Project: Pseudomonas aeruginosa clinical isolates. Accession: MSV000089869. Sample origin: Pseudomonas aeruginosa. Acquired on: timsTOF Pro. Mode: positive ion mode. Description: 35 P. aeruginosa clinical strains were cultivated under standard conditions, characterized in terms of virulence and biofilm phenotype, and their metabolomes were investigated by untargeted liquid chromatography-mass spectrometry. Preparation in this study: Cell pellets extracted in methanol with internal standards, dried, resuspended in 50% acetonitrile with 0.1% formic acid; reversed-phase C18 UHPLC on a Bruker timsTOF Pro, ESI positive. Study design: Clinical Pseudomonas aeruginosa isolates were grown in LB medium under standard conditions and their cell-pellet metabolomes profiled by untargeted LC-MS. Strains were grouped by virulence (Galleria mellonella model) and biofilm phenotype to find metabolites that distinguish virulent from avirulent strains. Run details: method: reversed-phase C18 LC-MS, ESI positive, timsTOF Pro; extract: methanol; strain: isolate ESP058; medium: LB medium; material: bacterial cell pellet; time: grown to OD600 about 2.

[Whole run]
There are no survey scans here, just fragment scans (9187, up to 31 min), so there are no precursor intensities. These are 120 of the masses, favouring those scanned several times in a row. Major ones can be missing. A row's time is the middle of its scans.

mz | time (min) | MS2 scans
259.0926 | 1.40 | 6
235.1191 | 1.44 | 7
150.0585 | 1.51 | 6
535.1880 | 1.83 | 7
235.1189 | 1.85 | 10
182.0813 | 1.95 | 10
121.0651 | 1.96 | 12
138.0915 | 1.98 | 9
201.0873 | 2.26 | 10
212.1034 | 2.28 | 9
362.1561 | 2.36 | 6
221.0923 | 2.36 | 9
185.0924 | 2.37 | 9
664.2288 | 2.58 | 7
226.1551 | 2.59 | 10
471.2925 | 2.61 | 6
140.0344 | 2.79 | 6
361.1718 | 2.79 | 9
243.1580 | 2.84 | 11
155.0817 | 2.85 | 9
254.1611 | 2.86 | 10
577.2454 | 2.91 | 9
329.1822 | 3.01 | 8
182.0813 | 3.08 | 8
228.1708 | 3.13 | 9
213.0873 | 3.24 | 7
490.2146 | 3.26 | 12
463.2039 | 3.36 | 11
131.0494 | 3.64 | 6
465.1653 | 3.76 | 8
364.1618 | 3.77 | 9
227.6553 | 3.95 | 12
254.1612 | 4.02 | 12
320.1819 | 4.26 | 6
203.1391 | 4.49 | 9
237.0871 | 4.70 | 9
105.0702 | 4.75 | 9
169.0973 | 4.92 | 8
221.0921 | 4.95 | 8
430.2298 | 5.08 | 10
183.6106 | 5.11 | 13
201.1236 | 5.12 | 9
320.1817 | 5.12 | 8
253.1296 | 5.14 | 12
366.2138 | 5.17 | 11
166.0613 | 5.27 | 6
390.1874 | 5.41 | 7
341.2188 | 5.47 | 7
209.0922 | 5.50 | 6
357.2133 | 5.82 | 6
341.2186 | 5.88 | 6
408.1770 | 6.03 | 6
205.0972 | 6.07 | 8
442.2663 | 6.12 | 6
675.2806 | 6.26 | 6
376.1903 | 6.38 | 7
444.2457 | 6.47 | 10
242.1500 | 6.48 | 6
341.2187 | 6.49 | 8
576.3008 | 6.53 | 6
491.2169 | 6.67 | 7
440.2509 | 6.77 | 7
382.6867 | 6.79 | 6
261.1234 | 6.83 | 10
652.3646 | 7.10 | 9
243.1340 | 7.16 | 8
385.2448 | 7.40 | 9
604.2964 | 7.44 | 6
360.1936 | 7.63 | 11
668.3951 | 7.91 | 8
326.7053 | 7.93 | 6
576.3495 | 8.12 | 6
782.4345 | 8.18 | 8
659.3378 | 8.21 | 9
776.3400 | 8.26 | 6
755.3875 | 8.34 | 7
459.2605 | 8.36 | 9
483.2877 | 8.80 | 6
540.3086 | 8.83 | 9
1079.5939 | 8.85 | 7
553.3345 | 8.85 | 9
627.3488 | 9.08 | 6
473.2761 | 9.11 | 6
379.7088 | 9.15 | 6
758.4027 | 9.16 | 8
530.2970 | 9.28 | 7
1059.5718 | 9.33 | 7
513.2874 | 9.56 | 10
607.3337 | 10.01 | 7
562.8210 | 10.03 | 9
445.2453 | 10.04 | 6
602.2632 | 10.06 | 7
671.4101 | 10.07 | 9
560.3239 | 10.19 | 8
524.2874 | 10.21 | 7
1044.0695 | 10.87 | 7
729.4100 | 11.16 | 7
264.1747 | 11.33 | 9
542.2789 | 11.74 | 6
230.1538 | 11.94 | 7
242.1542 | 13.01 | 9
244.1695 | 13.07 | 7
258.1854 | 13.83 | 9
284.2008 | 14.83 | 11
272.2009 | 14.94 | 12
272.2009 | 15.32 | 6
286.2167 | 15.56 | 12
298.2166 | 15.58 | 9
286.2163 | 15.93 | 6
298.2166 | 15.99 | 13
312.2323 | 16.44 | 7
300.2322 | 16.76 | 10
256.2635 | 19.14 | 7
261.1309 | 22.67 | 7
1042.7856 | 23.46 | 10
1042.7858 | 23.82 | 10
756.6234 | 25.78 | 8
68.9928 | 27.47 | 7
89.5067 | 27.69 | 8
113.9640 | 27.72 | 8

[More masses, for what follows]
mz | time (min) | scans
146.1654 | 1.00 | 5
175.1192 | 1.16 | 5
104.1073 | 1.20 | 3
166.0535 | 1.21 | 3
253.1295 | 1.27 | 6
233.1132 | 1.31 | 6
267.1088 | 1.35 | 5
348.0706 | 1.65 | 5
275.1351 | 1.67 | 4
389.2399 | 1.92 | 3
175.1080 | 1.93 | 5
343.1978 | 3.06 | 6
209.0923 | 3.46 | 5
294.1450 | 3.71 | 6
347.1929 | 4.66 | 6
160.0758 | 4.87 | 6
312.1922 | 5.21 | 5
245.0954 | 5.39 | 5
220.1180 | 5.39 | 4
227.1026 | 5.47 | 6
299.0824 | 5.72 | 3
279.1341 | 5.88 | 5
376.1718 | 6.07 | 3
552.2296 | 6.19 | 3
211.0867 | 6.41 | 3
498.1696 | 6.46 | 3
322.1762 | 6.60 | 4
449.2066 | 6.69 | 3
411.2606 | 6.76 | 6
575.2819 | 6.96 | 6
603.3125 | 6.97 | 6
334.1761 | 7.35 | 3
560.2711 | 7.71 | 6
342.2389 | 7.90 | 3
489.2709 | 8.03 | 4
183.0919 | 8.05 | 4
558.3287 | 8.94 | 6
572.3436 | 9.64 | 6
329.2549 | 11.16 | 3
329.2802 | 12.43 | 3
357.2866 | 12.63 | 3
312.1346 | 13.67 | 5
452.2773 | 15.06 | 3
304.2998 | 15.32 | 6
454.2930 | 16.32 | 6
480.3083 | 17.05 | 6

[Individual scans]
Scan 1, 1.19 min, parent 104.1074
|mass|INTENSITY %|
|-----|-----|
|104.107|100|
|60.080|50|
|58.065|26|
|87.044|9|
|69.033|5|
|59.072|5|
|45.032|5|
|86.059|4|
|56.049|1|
C5H14NO, seen as [M]+; assigned to Choline, C[N+](C)(C)CCO. Class: Organonitrogen compounds.
Ranked candidates for C5H14NO [M]+:
0.93 Choline, C[N+](C)(C)CCO
0.07 something else
Fragment ions:
104.107 = C5H14NO+ precursor
60.080 = C3H10N+ protonated trimethylamine
58.065 = C3H8N+ dimethyliminium

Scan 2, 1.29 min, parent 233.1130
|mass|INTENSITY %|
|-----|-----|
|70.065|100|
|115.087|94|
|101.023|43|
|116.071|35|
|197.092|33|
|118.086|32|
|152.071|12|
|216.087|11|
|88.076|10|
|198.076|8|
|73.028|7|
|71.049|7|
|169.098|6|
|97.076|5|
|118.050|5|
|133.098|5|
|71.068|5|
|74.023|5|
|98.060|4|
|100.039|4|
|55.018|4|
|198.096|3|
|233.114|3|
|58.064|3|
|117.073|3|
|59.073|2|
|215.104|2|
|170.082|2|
Likely N2-Succinyl-ornithine, NCCCC(NC(=O)CCC(=O)O)C(=O)O (C9H16N2O5, [M+H]+). Class: Carboxylic acids and derivatives.
Ranked candidates for C9H16N2O5 [M+H]+:
0.74 N2-Succinyl-ornithine, NCCCC(NC(=O)CCC(=O)O)C(=O)O
0.26 something else
Fragment ions:
233.114 = C9H17N2O5+ precursor
216.087 = C9H14NO5+ (NH3 lost)
198.076 = C9H12NO4+ (H2O + NH3 lost)
197.092 = C9H13N2O3+ (2 H2O lost)
169.098 = C8H13N2O2+ (CH2O2 + H2O lost)
152.071 = C8H10NO2+
133.098 = C5H13N2O2+ (piece *NC(CCCN)C(=O)O)
118.086 = C5H12NO2+ (piece *C(CCCN)C(=O)O)
118.050 = C4H8NO3+ (piece *NC(=O)CCC(=O)O)
116.071 = C5H10NO2+ (piece *C(CCCN)C(=O)O)
115.087 = C5H11N2O+ (C4H6O4 lost)
101.023 = C4H5O3+ (piece *C(=O)CCC(=O)O)
100.039 = C4H6NO2+ (C5H11NO3 lost)
98.060 = C5H8NO+ (C4H9NO4 lost)
97.076 = C5H9N2+ (C4H8O5 lost)
88.076 = C4H10NO+ (C5H7NO4 lost)
74.023 = C2H4NO2+ (C7H13NO3 lost)
73.028 = C3H5O2+ (C6H12N2O3 lost)
71.049 = C4H7O+ (C5H10N2O4 lost)
70.065 = C4H8N+ (C5H9NO5 lost)

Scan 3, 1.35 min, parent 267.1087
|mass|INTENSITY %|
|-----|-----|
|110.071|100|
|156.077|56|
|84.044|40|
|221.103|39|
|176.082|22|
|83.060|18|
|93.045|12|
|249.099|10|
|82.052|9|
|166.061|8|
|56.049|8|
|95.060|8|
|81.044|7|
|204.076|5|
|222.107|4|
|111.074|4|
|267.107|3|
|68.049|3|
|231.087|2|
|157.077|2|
Tentatively O=C1CCC(C(=O)NC(Cc2cnc[nH]2)C(=O)O)N1 or a related isomer (C11H14N4O4, [M+H]+). Class: Carboxylic acids and derivatives.
Fragment ions:
267.107 = C11H15N4O4+ precursor
249.099 = C11H13N4O3+ (H2O lost)
221.103 = C10H13N4O2+ (CH2O2 lost)
204.076 = C10H10N3O2+ (CH5NO2 lost)
176.082 = C9H10N3O+ (C2H5NO3 lost)
166.061 = C7H8N3O2+ (C4H7NO2 lost)
156.077 = C6H10N3O2+ (C5H5NO2 lost)
110.071 = C5H8N3+ (C6H7NO4 lost)
95.060 = C5H7N2+ (C6H8N2O4 lost)
93.045 = C5H5N2+ (C6H10N2O4 lost)
84.044 = C4H6NO+ (C7H9N3O3 lost)
83.060 = C4H7N2+ (C7H8N2O4 lost)
81.044 = C4H5N2+ (C7H10N2O4 lost)
56.049 = C3H6N+

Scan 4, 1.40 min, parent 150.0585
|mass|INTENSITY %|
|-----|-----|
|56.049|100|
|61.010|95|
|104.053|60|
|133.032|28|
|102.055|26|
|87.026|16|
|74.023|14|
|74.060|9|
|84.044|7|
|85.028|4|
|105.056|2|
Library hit: Methionine; C5H11NO2S; [M+H]+; CSCCC(N)C(=O)O. Class: Organic acids and derivatives / Carboxylic acids and derivatives.
Fragment ions:
133.032 = C5H9O2S+ (NH3 lost)
104.053 = C4H10NS+ (CH2O2 lost)
102.055 = C4H8NO2+ (CH4S lost)
87.026 = C4H7S+ (CH5NO2 lost)
85.028 = C4H5O2+
84.044 = C4H6NO+
74.060 = C3H8NO+ (C2H4OS lost)
61.010 = C2H5S+ (C3H7NO2 lost)
56.049 = C3H6N+ (C2H6O2S lost)

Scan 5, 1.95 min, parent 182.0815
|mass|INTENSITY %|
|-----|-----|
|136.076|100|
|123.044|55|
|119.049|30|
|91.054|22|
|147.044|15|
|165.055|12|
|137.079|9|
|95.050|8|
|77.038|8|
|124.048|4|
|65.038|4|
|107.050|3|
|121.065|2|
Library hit: Tyrosine; C9H11NO3; [M+H]+; NC(Cc1ccc(O)cc1)C(=O)O. Class: Organic acids and derivatives / Carboxylic acids and derivatives.
Fragment ions:
165.055 = C9H9O3+ (NH3 lost)
147.044 = C9H7O2+ (H2O + NH3 lost)
136.076 = C8H10NO+ (CH2O2 lost)
123.044 = C7H7O2+ (C2H5NO lost)
121.065 = C8H9O+ (CH3NO2 lost)
119.049 = C8H7O+ (CH5NO2 lost)
107.050 = C7H7O+ (C2H5NO2 lost)
95.050 = C6H7O+ (C3H5NO2 lost)
91.054 = C7H7+ (C2H5NO3 lost)
77.038 = C6H5+ (C3H7NO3 lost)
65.038 = C5H5+ (C4H7NO3 lost)

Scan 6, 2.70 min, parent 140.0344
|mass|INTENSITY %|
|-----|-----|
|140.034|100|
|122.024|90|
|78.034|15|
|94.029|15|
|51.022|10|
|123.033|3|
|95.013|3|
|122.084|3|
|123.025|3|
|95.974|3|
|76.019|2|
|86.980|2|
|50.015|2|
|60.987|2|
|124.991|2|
6-hydroxynicotinate, C6H5NO3, [M+H]+, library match (level 2). SMILES O=C(O)c1ccc(O)nc1. Belongs to Organoheterocyclic compounds / Pyridines and derivatives.
Fragment ions:
140.034 = C6H6NO3+ precursor
122.024 = C6H4NO2+ (H2O lost)
95.013 = C5H3O2+ (CH3NO lost)
94.029 = C5H4NO+ (CH2O2 lost)
78.034 = C5H4N+ (CH2O3 lost)
51.022 = C4H3+ (C2H3NO3 lost)

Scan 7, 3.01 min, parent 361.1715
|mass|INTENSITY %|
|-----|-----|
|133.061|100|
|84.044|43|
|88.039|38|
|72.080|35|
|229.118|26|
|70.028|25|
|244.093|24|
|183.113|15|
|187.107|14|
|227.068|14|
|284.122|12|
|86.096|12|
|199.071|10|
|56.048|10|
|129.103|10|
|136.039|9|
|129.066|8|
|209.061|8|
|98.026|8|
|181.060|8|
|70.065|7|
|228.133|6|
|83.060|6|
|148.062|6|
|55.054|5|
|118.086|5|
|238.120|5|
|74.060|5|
Likely Asp-Gln-Val, CC(C)C(NC(=O)C(CCC(N)=O)NC(=O)C(N)CC(=O)O)C(=O)O or a close isomer (C14H24N4O7, [M+H]+).
Fragment ions:
244.093 = C9H14N3O5+ (C5H11NO2 lost)
238.120 = C11H16N3O3+ (C3H9NO4 lost)
229.118 = C10H17N2O4+ (C4H8N2O3 lost)
199.071 = C8H11N2O4+ (C6H14N2O3 lost)
187.107 = C8H15N2O3+ (C6H10N2O4 lost)
183.113 = C9H15N2O2+ (C5H10N2O5 lost)
181.060 = C8H9N2O3+ (C6H16N2O4 lost)
136.039 = C7H6NO2+
133.061 = C4H9N2O3+
129.103 = C6H13N2O+
129.066 = C5H9N2O2+
118.086 = C5H12NO2+
88.039 = C3H6NO2+
86.096 = C5H12N+
84.044 = C4H6NO+
83.060 = C4H7N2+
74.060 = C3H8NO+
72.080 = C4H10N+
70.065 = C4H8N+
70.028 = C3H4NO+
55.054 = C4H7+

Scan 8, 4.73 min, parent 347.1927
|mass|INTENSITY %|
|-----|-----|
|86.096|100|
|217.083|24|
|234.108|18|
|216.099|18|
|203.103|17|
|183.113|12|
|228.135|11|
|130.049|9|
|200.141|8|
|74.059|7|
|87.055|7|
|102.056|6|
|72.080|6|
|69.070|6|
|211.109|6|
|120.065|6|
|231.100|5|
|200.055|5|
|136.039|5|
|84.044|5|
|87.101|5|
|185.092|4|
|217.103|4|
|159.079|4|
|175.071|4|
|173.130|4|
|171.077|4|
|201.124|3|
Tentatively Ile-Asn-Thr, CCC(C)C(N)C(=O)NC(CC(N)=O)C(=O)NC(C(=O)O)C(C)O or a related isomer (C14H26N4O6, [M+H]+). Class: Polypeptides.
Ranked candidates for C14H26N4O6 [M+H]+:
0.42 Ile-Asn-Thr, CCC(C)C(N)C(=O)NC(CC(N)=O)C(=O)NC(C(=O)O)C(C)O
0.07 Leu-Asn-Thr, CC(C)CC(N)C(=O)NC(CC(N)=O)C(=O)NC(C(=O)O)C(C)O
0.51 something else
Fragment ions:
234.108 = C8H16N3O5+ (C6H11NO lost)
228.135 = C10H18N3O3+ (C4H9NO3 lost)
217.083 = C8H13N2O5+ (C6H14N2O lost)
216.099 = C8H14N3O4+ (C6H13NO2 lost)
203.103 = C8H15N2O4+ (C6H12N2O2 lost)
200.055 = C8H10NO5+ (C6H17N3O lost)
185.092 = C8H13N2O3+ (C6H14N2O3 lost)
183.113 = C9H15N2O2+ (C5H12N2O4 lost)
136.039 = C7H6NO2+
130.049 = C5H8NO3+
120.065 = C4H10NO3+
102.056 = C4H8NO2+
87.055 = C3H7N2O+
86.096 = C5H12N+
84.044 = C4H6NO+
72.080 = C4H10N+
69.070 = C5H9+

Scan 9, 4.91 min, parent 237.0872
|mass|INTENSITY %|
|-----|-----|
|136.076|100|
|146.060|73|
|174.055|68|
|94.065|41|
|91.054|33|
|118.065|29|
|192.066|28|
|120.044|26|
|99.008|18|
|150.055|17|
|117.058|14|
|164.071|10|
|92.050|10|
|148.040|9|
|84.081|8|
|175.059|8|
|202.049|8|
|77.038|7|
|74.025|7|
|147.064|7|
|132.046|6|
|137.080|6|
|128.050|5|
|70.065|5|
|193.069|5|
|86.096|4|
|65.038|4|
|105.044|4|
Neutral formula C11H12N2O4 ([M+H]+); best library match Formylkynurenine, SMILES NC(CC(=O)c1ccccc1NC=O)C(=O)O. Regioisomers cannot be ruled out by MS2. Class: Organic oxygen compounds / Organooxygen compounds.
Fragment ions:
192.066 = C10H10NO3+ (CH3NO lost)
174.055 = C10H8NO2+ (CH5NO2 lost)
164.071 = C9H10NO2+ (piece *CC(=O)c1ccccc1NC=O)
150.055 = C8H8NO2+ (piece *C(=O)c1ccccc1NC=O)
148.040 = C8H6NO2+ (piece *C(=O)c1ccccc1NC=O)
146.060 = C9H8NO+ (C2H5NO3 lost)
136.076 = C8H10NO+ (C3H3NO3 lost)
120.044 = C7H6NO+ (piece *c1ccccc1NC=O)
118.065 = C8H8N+ (C3H5NO4 lost)
99.008 = C4H3O3+ (C7H10N2O lost)
94.065 = C6H8N+ (C5H5NO4 lost)
91.054 = C7H7+ (C4H6N2O4 lost)
84.081 = C5H10N+ (C6H3NO4 lost)
74.025 = C2H4NO2+ (C9H9NO2 lost)
70.065 = C4H8N+ (C7H5NO4 lost)

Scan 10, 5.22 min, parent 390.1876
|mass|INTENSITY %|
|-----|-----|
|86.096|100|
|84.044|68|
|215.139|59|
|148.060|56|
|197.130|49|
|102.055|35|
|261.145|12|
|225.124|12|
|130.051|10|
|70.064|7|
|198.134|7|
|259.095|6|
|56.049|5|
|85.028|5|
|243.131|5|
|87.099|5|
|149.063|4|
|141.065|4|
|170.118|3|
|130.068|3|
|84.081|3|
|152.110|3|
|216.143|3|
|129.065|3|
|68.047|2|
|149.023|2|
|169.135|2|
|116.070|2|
Tentatively Glu-Leu-Glu, CC(C)CC(NC(=O)C(N)CCC(=O)O)C(=O)NC(CCC(=O)O)C(=O)O or a related isomer (C16H27N3O8, [M+H]+). Class: Polypeptides.
Fragment ions:
261.145 = C11H21N2O5+ (C5H7NO3 lost)
225.124 = C11H17N2O3+ (C5H11NO5 lost)
215.139 = C10H19N2O3+ (C6H9NO5 lost)
148.060 = C5H10NO4+
130.051 = C5H8NO3+
102.055 = C4H8NO2+
86.096 = C5H12N+
85.028 = C4H5O2+
84.044 = C4H6NO+
56.049 = C3H6N+

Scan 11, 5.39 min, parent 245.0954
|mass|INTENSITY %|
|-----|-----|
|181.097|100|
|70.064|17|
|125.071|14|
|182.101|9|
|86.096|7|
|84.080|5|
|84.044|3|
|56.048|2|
Tentatively Cyclo(L-Pro-OMet), C[S+]([O-])CCC1NC(=O)C2CCCN2C1=O or a related isomer (C10H16N2O3S, [M+H]+). Class: Carboxylic acids and derivatives.
Fragment ions:
181.097 = C9H13N2O2+ (CH4OS lost)
125.071 = C6H9N2O+ (C4H8O2S lost)
86.096 = C5H12N+ (C5H5NO3S lost)
84.080 = C5H10N+ (C5H7NO3S lost)
70.064 = C4H8N+ (C6H9NO3S lost)

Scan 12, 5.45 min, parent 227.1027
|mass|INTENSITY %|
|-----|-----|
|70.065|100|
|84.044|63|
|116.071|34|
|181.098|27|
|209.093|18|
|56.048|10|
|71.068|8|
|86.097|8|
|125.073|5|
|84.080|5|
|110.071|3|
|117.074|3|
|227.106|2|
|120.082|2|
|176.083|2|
C10H14N2O4, seen as [M+H]+. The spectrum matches PyroGlu-Pro, O=C1CCC(C(=O)N2CCCC2C(=O)O)N1 (MSI level 2). A positional isomer or stereoisomer could give the same spectrum. Class: Carboxylic acids and derivatives.
Fragment ions:
209.093 = C10H13N2O3+ (H2O lost)
181.098 = C9H13N2O2+ (CH2O2 lost)
116.071 = C5H10NO2+ (C5H5NO2 lost)
86.097 = C5H12N+ (C5H3NO4 lost)
84.080 = C5H10N+ (C5H5NO4 lost)
84.044 = C4H6NO+ (piece *C1CCC(=O)N1)
70.065 = C4H8N+ pyrrolinium (proline/pyrrolidine immonium)

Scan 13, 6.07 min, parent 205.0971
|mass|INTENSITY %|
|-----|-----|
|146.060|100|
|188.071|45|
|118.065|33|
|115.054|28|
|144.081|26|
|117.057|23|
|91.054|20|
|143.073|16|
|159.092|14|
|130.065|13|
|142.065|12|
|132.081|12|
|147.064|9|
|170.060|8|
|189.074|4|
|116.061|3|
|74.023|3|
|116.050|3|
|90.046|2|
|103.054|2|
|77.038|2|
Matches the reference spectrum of Tryptophan. Formula C11H12N2O2, ion [M+H]+, structure NC(Cc1c[nH]c2ccccc12)C(=O)O. Stereochemistry is not determined. Compound class: Organoheterocyclic compounds / Indoles and derivatives.
Fragment ions:
188.071 = C11H10NO2+ (NH3 lost)
170.060 = C11H8NO+ (H2O + NH3 lost)
159.092 = C10H11N2+ tryptophan immonium
146.060 = C9H8NO+ (C2H5NO lost)
144.081 = C10H10N+ (CH3NO2 lost)
143.073 = C10H9N+•
142.065 = C10H8N+ (CH5NO2 lost)
132.081 = C9H10N+ (piece *Cc1c[nH]c2ccccc12)
130.065 = C9H8N+ indolylmethyl (quinolinium)
118.065 = C8H8N+ (piece *c1c[nH]c2ccccc12)
117.057 = C8H7N+•
115.054 = C9H7+ (C2H6N2O2 lost)
91.054 = C7H7+ (C4H6N2O2 lost)

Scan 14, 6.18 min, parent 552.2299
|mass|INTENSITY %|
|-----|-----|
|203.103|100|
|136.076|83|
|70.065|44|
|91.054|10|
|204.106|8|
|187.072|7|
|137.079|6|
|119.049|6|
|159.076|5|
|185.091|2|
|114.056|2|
Tentatively CC(NC(=O)C(N)CC(=O)O)C(=O)NC(Cc1ccc(O)cc1)C(=O)N1CCCC1C(=O)NC(CO)C(=O)O or a related isomer (C24H33N5O10, [M+H]+). Class: Polypeptides.
Ranked candidates for C24H33N5O10 [M+H]+:
0.24 CC(NC(=O)C(N)CC(=O)O)C(=O)NC(Cc1ccc(O)cc1)C(=O)N1CCCC1C(=O)NC(CO)C(=O)O
0.03 NCC(=O)NC(CCC(=O)O)C(=O)NC(Cc1ccc(O)cc1)C(=O)N1CCCC1C(=O)NC(CO)C(=O)O (in silico)
0.73 something else
Fragment ions:
203.103 = C8H15N2O4+
187.072 = C7H11N2O4+
159.076 = C6H11N2O3+
136.076 = C8H10NO+
119.049 = C8H7O+
91.054 = C7H7+
70.065 = C4H8N+

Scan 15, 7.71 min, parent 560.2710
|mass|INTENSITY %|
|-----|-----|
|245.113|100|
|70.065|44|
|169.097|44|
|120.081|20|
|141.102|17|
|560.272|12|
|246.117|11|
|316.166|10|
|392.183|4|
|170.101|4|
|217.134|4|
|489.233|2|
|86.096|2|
Likely CC(N)C(=O)N1CCCC1C(=O)NC(Cc1ccccc1)C(=O)N1CCCC1C(=O)NC(CCC(=O)O)C(=O)O or a close isomer (C27H37N5O8, [M+H]+). Class: Polypeptides.
Fragment ions:
560.272 = C27H38N5O8+ precursor
392.183 = C19H26N3O6+ (C8H12N2O2 lost)
316.166 = C17H22N3O3+
245.113 = C10H17N2O5+
169.097 = C8H13N2O2+
141.102 = C7H13N2O+
120.081 = C8H10N+
70.065 = C4H8N+

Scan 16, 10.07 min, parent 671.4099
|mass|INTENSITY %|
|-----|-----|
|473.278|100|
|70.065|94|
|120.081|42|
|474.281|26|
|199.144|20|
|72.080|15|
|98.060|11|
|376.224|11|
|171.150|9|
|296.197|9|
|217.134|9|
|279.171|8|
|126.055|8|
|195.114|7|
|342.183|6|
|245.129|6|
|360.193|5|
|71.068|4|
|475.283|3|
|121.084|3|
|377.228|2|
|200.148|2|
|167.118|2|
Tentatively CC(C)CC(NC(=O)C(Cc1ccccc1)NC(=O)C1CCCN1C(=O)C1CCCN1C(=O)C(NC(=O)C(N)C(C)C)C(C)C)C(=O)O or a related isomer (C35H54N6O7, [M+H]+). Class: Polypeptides.
Fragment ions:
376.224 = C20H30N3O4+
360.193 = C19H26N3O4+
296.197 = C15H26N3O3+
279.171 = C15H23N2O3+
245.129 = C14H17N2O2+
217.134 = C13H17N2O+
199.144 = C10H19N2O2+
195.114 = C10H15N2O2+
171.150 = C9H19N2O+
126.055 = C6H8NO2+
120.081 = C8H10N+
98.060 = C5H8NO+
72.080 = C4H10N+
70.065 = C4H8N+

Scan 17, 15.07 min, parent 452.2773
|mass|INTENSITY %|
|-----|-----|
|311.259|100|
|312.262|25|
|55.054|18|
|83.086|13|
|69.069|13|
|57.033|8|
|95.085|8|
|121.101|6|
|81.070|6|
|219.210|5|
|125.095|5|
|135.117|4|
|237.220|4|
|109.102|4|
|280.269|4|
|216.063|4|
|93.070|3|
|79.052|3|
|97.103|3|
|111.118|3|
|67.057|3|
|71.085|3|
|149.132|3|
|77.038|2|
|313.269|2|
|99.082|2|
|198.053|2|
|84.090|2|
Level 3: LPE 16:1 | C21H42NO7P | [M+H]+. The chain is known only by its carbons and double bonds.
Fragment ions:
311.259 = C19H35O3+ (C2H8NO4P lost)
219.210 = C16H27+
135.117 = C10H15+
121.101 = C9H13+
95.085 = C7H11+
83.086 = C6H11+
81.070 = C6H9+
57.033 = C3H5O+
55.054 = C4H7+

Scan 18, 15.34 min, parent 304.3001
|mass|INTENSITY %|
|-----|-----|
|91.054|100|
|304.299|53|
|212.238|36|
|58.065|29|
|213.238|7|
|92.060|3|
Benzododecinium, CCCCCCCCCCCC[N+](C)(C)Cc1ccccc1 or a close isomer (C21H38N, [M]+). Class: Benzene and substituted derivatives.
Fragment ions:
304.299 = C21H38N+ precursor
212.238 = C14H30N+ (C7H8 lost)
91.054 = C7H7+
58.065 = C3H8N+

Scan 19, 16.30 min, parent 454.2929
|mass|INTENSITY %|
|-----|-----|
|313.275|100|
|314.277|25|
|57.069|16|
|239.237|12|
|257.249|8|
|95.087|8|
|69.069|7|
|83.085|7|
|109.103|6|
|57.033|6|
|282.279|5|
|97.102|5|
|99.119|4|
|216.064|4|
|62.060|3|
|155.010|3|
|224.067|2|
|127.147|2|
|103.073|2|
Level 3: LPE 16:0 | C21H44NO7P | [M+H]+. The spectrum gives chain length, not branching or attachment site.
Fragment ions:
313.275 = C19H37O3+ (C2H8NO4P lost)
282.279 = C18H36NO+ (C3H9O6P lost)
257.249 = C16H33O2+ (C5H12NO5P lost)
239.237 = C16H31O+
97.102 = C7H13+
69.069 = C5H9+
57.069 = C4H9+
57.033 = C3H5O+

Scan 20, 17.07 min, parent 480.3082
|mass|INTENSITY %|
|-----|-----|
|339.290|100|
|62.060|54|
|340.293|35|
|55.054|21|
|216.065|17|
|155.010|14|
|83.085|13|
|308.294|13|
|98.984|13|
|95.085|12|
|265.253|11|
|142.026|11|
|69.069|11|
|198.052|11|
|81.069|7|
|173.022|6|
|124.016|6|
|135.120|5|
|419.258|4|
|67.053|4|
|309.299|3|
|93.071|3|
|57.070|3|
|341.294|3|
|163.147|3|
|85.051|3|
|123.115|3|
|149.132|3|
LPE 18:1, C23H46NO7P, [M+H]+; lysophosphatidylethanolamine by its class-specific fragments.
Fragment ions:
419.258 = C21H40O6P+ (C2H7NO lost)
339.290 = C21H39O3+ (C2H8NO4P lost)
265.253 = C18H33O+
198.052 = C5H13NO5P+
173.022 = C3H10O6P+
155.010 = C3H8O5P+
142.026 = C2H9NO4P+
124.016 = C2H7NO3P+
98.984 = H4O4P+
95.085 = C7H11+
83.085 = C6H11+
81.069 = C6H9+
69.069 = C5H9+
62.060 = C2H8NO+
55.054 = C4H7+

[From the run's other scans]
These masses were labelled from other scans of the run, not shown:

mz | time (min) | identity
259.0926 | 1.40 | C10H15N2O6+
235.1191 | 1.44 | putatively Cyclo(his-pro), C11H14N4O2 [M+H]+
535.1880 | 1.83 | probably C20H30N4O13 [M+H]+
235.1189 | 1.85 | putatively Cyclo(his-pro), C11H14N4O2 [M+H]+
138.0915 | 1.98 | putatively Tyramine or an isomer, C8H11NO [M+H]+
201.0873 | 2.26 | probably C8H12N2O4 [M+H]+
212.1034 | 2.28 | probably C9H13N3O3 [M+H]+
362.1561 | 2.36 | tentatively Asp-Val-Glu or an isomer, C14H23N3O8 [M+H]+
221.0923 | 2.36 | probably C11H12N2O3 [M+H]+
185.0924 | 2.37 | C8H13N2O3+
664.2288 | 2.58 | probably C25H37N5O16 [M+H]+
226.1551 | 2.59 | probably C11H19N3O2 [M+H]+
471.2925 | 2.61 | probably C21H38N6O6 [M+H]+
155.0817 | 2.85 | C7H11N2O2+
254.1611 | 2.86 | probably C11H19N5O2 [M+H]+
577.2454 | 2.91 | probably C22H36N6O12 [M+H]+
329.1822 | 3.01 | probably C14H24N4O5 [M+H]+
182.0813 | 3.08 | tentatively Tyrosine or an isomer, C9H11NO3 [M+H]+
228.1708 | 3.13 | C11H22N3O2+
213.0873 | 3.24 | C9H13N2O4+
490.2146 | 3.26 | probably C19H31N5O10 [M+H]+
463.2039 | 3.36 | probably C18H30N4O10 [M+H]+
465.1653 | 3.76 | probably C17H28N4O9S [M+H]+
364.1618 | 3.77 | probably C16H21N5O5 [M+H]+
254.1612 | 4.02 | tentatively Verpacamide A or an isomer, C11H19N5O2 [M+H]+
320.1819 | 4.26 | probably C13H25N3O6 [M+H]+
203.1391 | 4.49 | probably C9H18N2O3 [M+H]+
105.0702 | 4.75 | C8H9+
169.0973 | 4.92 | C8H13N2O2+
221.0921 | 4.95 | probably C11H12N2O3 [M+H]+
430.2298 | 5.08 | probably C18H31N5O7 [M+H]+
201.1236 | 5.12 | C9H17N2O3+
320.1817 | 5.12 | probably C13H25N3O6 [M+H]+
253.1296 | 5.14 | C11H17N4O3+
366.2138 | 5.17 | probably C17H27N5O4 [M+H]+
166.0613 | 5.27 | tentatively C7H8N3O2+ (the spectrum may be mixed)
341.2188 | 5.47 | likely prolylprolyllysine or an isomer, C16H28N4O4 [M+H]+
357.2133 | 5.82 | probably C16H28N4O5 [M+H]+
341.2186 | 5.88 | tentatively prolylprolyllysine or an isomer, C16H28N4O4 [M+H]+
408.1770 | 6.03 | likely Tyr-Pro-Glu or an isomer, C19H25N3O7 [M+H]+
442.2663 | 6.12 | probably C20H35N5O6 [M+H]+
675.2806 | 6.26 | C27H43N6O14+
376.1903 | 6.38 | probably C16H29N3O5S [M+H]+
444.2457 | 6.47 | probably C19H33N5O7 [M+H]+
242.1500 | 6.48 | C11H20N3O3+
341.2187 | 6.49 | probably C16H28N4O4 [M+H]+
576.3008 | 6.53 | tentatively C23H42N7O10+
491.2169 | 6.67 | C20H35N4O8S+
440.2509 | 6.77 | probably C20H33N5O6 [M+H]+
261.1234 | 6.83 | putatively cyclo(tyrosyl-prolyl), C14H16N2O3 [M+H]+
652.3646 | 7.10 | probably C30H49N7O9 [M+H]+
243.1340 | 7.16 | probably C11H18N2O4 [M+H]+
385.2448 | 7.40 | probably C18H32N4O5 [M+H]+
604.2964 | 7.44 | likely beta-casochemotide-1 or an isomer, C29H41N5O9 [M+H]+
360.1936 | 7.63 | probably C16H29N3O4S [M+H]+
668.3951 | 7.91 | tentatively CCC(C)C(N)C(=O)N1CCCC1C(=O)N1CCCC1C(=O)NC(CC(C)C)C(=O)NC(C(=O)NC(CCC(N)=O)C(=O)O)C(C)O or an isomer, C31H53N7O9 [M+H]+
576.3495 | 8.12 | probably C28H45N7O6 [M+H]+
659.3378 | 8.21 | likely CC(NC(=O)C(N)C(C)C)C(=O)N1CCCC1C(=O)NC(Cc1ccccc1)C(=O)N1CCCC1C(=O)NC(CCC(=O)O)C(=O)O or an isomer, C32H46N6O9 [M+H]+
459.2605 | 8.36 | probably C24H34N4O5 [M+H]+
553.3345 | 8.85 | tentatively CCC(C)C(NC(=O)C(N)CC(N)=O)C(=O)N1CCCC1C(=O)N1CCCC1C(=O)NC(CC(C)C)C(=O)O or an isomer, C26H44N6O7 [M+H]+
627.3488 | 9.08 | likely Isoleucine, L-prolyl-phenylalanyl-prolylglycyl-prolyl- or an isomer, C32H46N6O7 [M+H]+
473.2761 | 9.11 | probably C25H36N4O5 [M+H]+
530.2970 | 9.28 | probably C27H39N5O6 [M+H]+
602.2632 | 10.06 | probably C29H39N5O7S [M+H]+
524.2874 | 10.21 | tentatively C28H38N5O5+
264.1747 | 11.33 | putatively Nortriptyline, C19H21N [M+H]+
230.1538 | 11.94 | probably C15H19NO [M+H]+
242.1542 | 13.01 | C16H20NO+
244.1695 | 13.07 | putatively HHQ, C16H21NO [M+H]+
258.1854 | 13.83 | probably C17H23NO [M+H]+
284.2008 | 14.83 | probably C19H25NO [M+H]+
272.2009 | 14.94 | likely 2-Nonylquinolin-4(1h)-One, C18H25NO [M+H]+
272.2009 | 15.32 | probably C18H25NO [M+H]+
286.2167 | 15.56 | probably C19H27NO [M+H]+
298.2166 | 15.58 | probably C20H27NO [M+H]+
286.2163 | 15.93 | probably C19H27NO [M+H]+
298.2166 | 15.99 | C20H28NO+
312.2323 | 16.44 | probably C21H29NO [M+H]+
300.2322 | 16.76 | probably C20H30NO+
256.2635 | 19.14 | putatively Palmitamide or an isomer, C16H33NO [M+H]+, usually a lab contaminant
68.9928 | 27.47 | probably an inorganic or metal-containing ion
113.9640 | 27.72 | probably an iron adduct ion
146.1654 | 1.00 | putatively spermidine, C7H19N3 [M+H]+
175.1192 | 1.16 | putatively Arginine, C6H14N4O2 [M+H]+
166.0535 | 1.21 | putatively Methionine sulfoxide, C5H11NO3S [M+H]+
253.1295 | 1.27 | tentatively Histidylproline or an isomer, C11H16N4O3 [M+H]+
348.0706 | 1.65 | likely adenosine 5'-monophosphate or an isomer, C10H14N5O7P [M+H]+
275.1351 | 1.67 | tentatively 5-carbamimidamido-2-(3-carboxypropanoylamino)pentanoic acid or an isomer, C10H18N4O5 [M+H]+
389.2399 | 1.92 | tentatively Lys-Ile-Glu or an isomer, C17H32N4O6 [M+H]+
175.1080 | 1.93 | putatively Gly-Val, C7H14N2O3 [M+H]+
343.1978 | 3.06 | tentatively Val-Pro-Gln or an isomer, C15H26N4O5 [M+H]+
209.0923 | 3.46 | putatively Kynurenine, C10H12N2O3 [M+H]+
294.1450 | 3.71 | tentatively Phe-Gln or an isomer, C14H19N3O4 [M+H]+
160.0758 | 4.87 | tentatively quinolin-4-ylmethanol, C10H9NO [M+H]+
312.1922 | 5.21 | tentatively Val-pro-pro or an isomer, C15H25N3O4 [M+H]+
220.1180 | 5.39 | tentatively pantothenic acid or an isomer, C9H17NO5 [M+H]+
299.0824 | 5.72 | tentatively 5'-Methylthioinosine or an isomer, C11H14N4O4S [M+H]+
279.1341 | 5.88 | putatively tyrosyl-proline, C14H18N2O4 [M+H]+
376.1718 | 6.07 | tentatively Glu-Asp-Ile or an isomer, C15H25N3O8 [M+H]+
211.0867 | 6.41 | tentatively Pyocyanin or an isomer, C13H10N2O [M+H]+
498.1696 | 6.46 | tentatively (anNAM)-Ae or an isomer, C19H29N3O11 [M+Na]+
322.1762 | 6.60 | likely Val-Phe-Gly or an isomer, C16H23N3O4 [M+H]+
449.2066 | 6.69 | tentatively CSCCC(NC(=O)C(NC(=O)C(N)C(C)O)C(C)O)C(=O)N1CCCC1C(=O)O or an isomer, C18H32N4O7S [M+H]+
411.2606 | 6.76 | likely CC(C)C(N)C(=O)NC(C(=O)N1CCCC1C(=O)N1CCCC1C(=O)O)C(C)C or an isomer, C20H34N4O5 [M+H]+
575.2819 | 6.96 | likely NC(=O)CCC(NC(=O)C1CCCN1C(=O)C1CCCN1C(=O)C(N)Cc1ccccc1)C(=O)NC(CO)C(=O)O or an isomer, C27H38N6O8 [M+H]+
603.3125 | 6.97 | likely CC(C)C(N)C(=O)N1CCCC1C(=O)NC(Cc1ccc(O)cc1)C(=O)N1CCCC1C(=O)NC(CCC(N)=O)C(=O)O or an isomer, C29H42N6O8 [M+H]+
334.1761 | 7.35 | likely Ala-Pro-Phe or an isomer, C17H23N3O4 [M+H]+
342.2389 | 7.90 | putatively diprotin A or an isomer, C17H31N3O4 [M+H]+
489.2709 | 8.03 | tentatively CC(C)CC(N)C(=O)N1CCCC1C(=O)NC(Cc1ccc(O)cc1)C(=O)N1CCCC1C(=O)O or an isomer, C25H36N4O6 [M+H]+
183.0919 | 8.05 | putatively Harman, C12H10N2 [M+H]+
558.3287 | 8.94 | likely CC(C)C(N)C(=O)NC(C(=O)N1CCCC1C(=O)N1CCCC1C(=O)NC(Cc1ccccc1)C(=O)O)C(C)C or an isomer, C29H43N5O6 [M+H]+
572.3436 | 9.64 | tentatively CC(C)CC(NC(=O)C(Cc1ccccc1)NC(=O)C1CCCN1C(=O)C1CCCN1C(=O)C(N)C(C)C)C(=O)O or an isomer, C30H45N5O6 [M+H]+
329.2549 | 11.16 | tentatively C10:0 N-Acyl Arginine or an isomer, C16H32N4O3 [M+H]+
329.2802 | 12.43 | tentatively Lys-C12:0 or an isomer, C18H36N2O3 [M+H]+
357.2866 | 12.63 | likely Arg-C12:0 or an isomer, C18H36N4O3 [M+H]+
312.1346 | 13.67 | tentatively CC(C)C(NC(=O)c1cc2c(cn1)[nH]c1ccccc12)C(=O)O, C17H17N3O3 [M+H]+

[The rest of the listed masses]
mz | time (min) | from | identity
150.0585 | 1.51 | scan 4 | putatively Methionine, C5H11NO2S [M+H]+
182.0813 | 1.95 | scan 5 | putatively Tyrosine, C9H11NO3 [M+H]+
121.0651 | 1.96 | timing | probably [M+H-NH3]+ of the molecule that gives 138.0915 (putatively Tyramine or an isomer)
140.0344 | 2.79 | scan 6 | putatively 6-hydroxynicotinate, C6H5NO3 [M+H]+
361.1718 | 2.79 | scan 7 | likely Asp-Gln-Val or an isomer, C14H24N4O7 [M+H]+
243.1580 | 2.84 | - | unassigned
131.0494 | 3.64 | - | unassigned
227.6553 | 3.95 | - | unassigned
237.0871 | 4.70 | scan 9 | putatively Formylkynurenine, C11H12N2O4 [M+H]+
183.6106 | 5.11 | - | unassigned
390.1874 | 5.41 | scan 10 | tentatively Glu-Leu-Glu or an isomer, C16H27N3O8 [M+H]+
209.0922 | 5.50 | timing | probably [M+H-H2O]+ of the molecule that gives 227.1026 (putatively PyroGlu-Pro)
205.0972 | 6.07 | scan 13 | putatively Tryptophan, C11H12N2O2 [M+H]+
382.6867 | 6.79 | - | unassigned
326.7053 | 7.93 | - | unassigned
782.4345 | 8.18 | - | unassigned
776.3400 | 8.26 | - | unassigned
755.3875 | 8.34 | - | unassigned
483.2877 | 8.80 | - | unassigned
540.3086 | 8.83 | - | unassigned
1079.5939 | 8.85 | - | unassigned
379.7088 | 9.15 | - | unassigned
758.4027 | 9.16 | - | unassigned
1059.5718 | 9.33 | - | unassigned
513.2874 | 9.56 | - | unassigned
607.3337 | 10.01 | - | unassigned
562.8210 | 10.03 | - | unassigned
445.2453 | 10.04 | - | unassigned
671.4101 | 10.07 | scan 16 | tentatively CC(C)CC(NC(=O)C(Cc1ccccc1)NC(=O)C1CCCN1C(=O)C1CCCN1C(=O)C(NC(=O)C(N)C(C)C)C(C)C)C(=O)O or an isomer, C35H54N6O7 [M+H]+
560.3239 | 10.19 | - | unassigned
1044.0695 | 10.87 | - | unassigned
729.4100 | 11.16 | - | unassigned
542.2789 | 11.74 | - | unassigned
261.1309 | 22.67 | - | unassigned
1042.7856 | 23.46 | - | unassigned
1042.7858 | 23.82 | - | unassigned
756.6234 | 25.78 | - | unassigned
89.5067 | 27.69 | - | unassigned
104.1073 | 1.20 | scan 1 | Choline, C5H14NO [M]+
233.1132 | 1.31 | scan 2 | likely N2-Succinyl-ornithine, C9H16N2O5 [M+H]+
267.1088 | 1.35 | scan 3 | tentatively O=C1CCC(C(=O)NC(Cc2cnc[nH]2)C(=O)O)N1 or an isomer, C11H14N4O4 [M+H]+
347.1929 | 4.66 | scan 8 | tentatively Ile-Asn-Thr or an isomer, C14H26N4O6 [M+H]+
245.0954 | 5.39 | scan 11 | tentatively Cyclo(L-Pro-OMet) or an isomer, C10H16N2O3S [M+H]+
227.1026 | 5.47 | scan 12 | putatively PyroGlu-Pro, C10H14N2O4 [M+H]+
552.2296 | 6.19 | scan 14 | tentatively CC(NC(=O)C(N)CC(=O)O)C(=O)NC(Cc1ccc(O)cc1)C(=O)N1CCCC1C(=O)NC(CO)C(=O)O or an isomer, C24H33N5O10 [M+H]+
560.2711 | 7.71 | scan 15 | likely CC(N)C(=O)N1CCCC1C(=O)NC(Cc1ccccc1)C(=O)N1CCCC1C(=O)NC(CCC(=O)O)C(=O)O or an isomer, C27H37N5O8 [M+H]+
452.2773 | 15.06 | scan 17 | LPE 16:1, C21H42NO7P [M+H]+
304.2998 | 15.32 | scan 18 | Benzododecinium or an isomer, C21H38N [M]+, usually a lab contaminant
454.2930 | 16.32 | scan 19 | LPE 16:0, C21H44NO7P [M+H]+
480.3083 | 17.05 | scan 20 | LPE 18:1, C23H46NO7P [M+H]+

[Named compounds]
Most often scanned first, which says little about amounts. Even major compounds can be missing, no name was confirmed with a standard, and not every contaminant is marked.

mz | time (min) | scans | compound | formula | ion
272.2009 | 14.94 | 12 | likely 2-Nonylquinolin-4(1h)-One | C18H25NO | [M+H]+
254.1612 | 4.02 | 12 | tentatively Verpacamide A or an isomer | C11H19N5O2 | [M+H]+
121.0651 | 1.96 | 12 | putatively Tyramine or an isomer | C8H11NO | probably [M+H-NH3]+
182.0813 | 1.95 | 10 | putatively Tyrosine | C9H11NO3 | [M+H]+
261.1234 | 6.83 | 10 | putatively cyclo(tyrosyl-prolyl) | C14H16N2O3 | [M+H]+
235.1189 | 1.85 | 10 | putatively Cyclo(his-pro) | C11H14N4O2 | [M+H]+
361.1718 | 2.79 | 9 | likely Asp-Gln-Val or an isomer | C14H24N4O7 | [M+H]+
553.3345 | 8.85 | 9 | tentatively CCC(C)C(NC(=O)C(N)CC(N)=O)C(=O)N1CCCC1C(=O)N1CCCC1C(=O)NC(CC(C)C)C(=O)O or an isomer | C26H44N6O7 | [M+H]+
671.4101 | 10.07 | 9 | tentatively CC(C)CC(NC(=O)C(Cc1ccccc1)NC(=O)C1CCCN1C(=O)C1CCCN1C(=O)C(NC(=O)C(N)C(C)C)C(C)C)C(=O)O or an isomer | C35H54N6O7 | [M+H]+
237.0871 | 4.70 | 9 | putatively Formylkynurenine | C11H12N2O4 | [M+H]+
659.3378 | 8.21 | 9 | likely CC(NC(=O)C(N)C(C)C)C(=O)N1CCCC1C(=O)NC(Cc1ccccc1)C(=O)N1CCCC1C(=O)NC(CCC(=O)O)C(=O)O or an isomer | C32H46N6O9 | [M+H]+
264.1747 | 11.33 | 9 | putatively Nortriptyline | C19H21N | [M+H]+
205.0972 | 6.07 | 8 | putatively Tryptophan | C11H12N2O2 | [M+H]+
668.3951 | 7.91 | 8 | tentatively CCC(C)C(N)C(=O)N1CCCC1C(=O)N1CCCC1C(=O)NC(CC(C)C)C(=O)NC(C(=O)NC(CCC(N)=O)C(=O)O)C(C)O or an isomer | C31H53N7O9 | [M+H]+
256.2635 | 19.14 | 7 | putatively Palmitamide or an isomer, usually a lab contaminant | C16H33NO | [M+H]+
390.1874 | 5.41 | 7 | tentatively Glu-Leu-Glu or an isomer | C16H27N3O8 | [M+H]+
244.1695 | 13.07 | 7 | putatively HHQ | C16H21NO | [M+H]+
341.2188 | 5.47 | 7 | likely prolylprolyllysine or an isomer | C16H28N4O4 | [M+H]+
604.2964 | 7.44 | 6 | likely beta-casochemotide-1 or an isomer | C29H41N5O9 | [M+H]+
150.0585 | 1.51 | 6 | putatively Methionine | C5H11NO2S | [M+H]+
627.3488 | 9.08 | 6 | likely Isoleucine, L-prolyl-phenylalanyl-prolylglycyl-prolyl- or an isomer | C32H46N6O7 | [M+H]+
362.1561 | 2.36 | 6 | tentatively Asp-Val-Glu or an isomer | C14H23N3O8 | [M+H]+
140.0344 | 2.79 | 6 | putatively 6-hydroxynicotinate | C6H5NO3 | [M+H]+
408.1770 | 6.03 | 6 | likely Tyr-Pro-Glu or an isomer | C19H25N3O7 | [M+H]+
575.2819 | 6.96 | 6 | likely NC(=O)CCC(NC(=O)C1CCCN1C(=O)C1CCCN1C(=O)C(N)Cc1ccccc1)C(=O)NC(CO)C(=O)O or an isomer | C27H38N6O8 | [M+H]+
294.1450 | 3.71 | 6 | tentatively Phe-Gln or an isomer | C14H19N3O4 | [M+H]+
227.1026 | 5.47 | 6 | putatively PyroGlu-Pro | C10H14N2O4 | [M+H]+
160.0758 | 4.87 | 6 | tentatively quinolin-4-ylmethanol | C10H9NO | [M+H]+
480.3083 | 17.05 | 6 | LPE 18:1 | C23H46NO7P | [M+H]+
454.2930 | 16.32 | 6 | LPE 16:0 | C21H44NO7P | [M+H]+
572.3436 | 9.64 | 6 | tentatively CC(C)CC(NC(=O)C(Cc1ccccc1)NC(=O)C1CCCN1C(=O)C1CCCN1C(=O)C(N)C(C)C)C(=O)O or an isomer | C30H45N5O6 | [M+H]+
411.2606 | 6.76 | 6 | likely CC(C)C(N)C(=O)NC(C(=O)N1CCCC1C(=O)N1CCCC1C(=O)O)C(C)C or an isomer | C20H34N4O5 | [M+H]+
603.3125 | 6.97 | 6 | likely CC(C)C(N)C(=O)N1CCCC1C(=O)NC(Cc1ccc(O)cc1)C(=O)N1CCCC1C(=O)NC(CCC(N)=O)C(=O)O or an isomer | C29H42N6O8 | [M+H]+
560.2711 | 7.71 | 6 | likely CC(N)C(=O)N1CCCC1C(=O)NC(Cc1ccccc1)C(=O)N1CCCC1C(=O)NC(CCC(=O)O)C(=O)O or an isomer | C27H37N5O8 | [M+H]+
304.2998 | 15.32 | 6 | Benzododecinium or an isomer, usually a lab contaminant | C21H38N | [M]+
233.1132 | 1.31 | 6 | likely N2-Succinyl-ornithine | C9H16N2O5 | [M+H]+
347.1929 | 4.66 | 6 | tentatively Ile-Asn-Thr or an isomer | C14H26N4O6 | [M+H]+
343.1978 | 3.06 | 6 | tentatively Val-Pro-Gln or an isomer | C15H26N4O5 | [M+H]+
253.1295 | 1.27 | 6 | tentatively Histidylproline or an isomer | C11H16N4O3 | [M+H]+
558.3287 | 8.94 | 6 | likely CC(C)C(N)C(=O)NC(C(=O)N1CCCC1C(=O)N1CCCC1C(=O)NC(Cc1ccccc1)C(=O)O)C(C)C or an isomer | C29H43N5O6 | [M+H]+
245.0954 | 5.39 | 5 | tentatively Cyclo(L-Pro-OMet) or an isomer | C10H16N2O3S | [M+H]+
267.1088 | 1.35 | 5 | tentatively O=C1CCC(C(=O)NC(Cc2cnc[nH]2)C(=O)O)N1 or an isomer | C11H14N4O4 | [M+H]+
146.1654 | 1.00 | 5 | putatively spermidine | C7H19N3 | [M+H]+
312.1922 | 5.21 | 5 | tentatively Val-pro-pro or an isomer | C15H25N3O4 | [M+H]+
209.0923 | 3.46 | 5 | putatively Kynurenine | C10H12N2O3 | [M+H]+
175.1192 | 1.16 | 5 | putatively Arginine | C6H14N4O2 | [M+H]+
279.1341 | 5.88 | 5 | putatively tyrosyl-proline | C14H18N2O4 | [M+H]+
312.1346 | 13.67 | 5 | tentatively CC(C)C(NC(=O)c1cc2c(cn1)[nH]c1ccccc12)C(=O)O | C17H17N3O3 | [M+H]+
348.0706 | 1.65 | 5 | likely adenosine 5'-monophosphate or an isomer | C10H14N5O7P | [M+H]+
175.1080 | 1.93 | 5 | putatively Gly-Val | C7H14N2O3 | [M+H]+
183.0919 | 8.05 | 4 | putatively Harman | C12H10N2 | [M+H]+
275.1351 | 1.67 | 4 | tentatively 5-carbamimidamido-2-(3-carboxypropanoylamino)pentanoic acid or an isomer | C10H18N4O5 | [M+H]+
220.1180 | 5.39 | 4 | tentatively pantothenic acid or an isomer | C9H17NO5 | [M+H]+
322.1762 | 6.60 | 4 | likely Val-Phe-Gly or an isomer | C16H23N3O4 | [M+H]+
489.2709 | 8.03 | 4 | tentatively CC(C)CC(N)C(=O)N1CCCC1C(=O)NC(Cc1ccc(O)cc1)C(=O)N1CCCC1C(=O)O or an isomer | C25H36N4O6 | [M+H]+
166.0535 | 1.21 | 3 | putatively Methionine sulfoxide | C5H11NO3S | [M+H]+
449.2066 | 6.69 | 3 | tentatively CSCCC(NC(=O)C(NC(=O)C(N)C(C)O)C(C)O)C(=O)N1CCCC1C(=O)O or an isomer | C18H32N4O7S | [M+H]+
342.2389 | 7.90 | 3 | putatively diprotin A or an isomer | C17H31N3O4 | [M+H]+
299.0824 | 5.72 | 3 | tentatively 5'-Methylthioinosine or an isomer | C11H14N4O4S | [M+H]+
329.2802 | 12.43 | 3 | tentatively Lys-C12:0 or an isomer | C18H36N2O3 | [M+H]+
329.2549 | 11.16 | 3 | tentatively C10:0 N-Acyl Arginine or an isomer | C16H32N4O3 | [M+H]+
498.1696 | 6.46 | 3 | tentatively (anNAM)-Ae or an isomer | C19H29N3O11 | [M+Na]+
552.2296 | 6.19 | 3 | tentatively CC(NC(=O)C(N)CC(=O)O)C(=O)NC(Cc1ccc(O)cc1)C(=O)N1CCCC1C(=O)NC(CO)C(=O)O or an isomer | C24H33N5O10 | [M+H]+
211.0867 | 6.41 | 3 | tentatively Pyocyanin or an isomer | C13H10N2O | [M+H]+
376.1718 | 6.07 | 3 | tentatively Glu-Asp-Ile or an isomer | C15H25N3O8 | [M+H]+
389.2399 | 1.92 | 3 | tentatively Lys-Ile-Glu or an isomer | C17H32N4O6 | [M+H]+
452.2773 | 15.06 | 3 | LPE 16:1 | C21H42NO7P | [M+H]+
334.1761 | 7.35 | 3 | likely Ala-Pro-Phe or an isomer | C17H23N3O4 | [M+H]+
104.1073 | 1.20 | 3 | Choline | C5H14NO | [M]+
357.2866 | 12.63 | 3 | likely Arg-C12:0 or an isomer | C18H36N4O3 | [M+H]+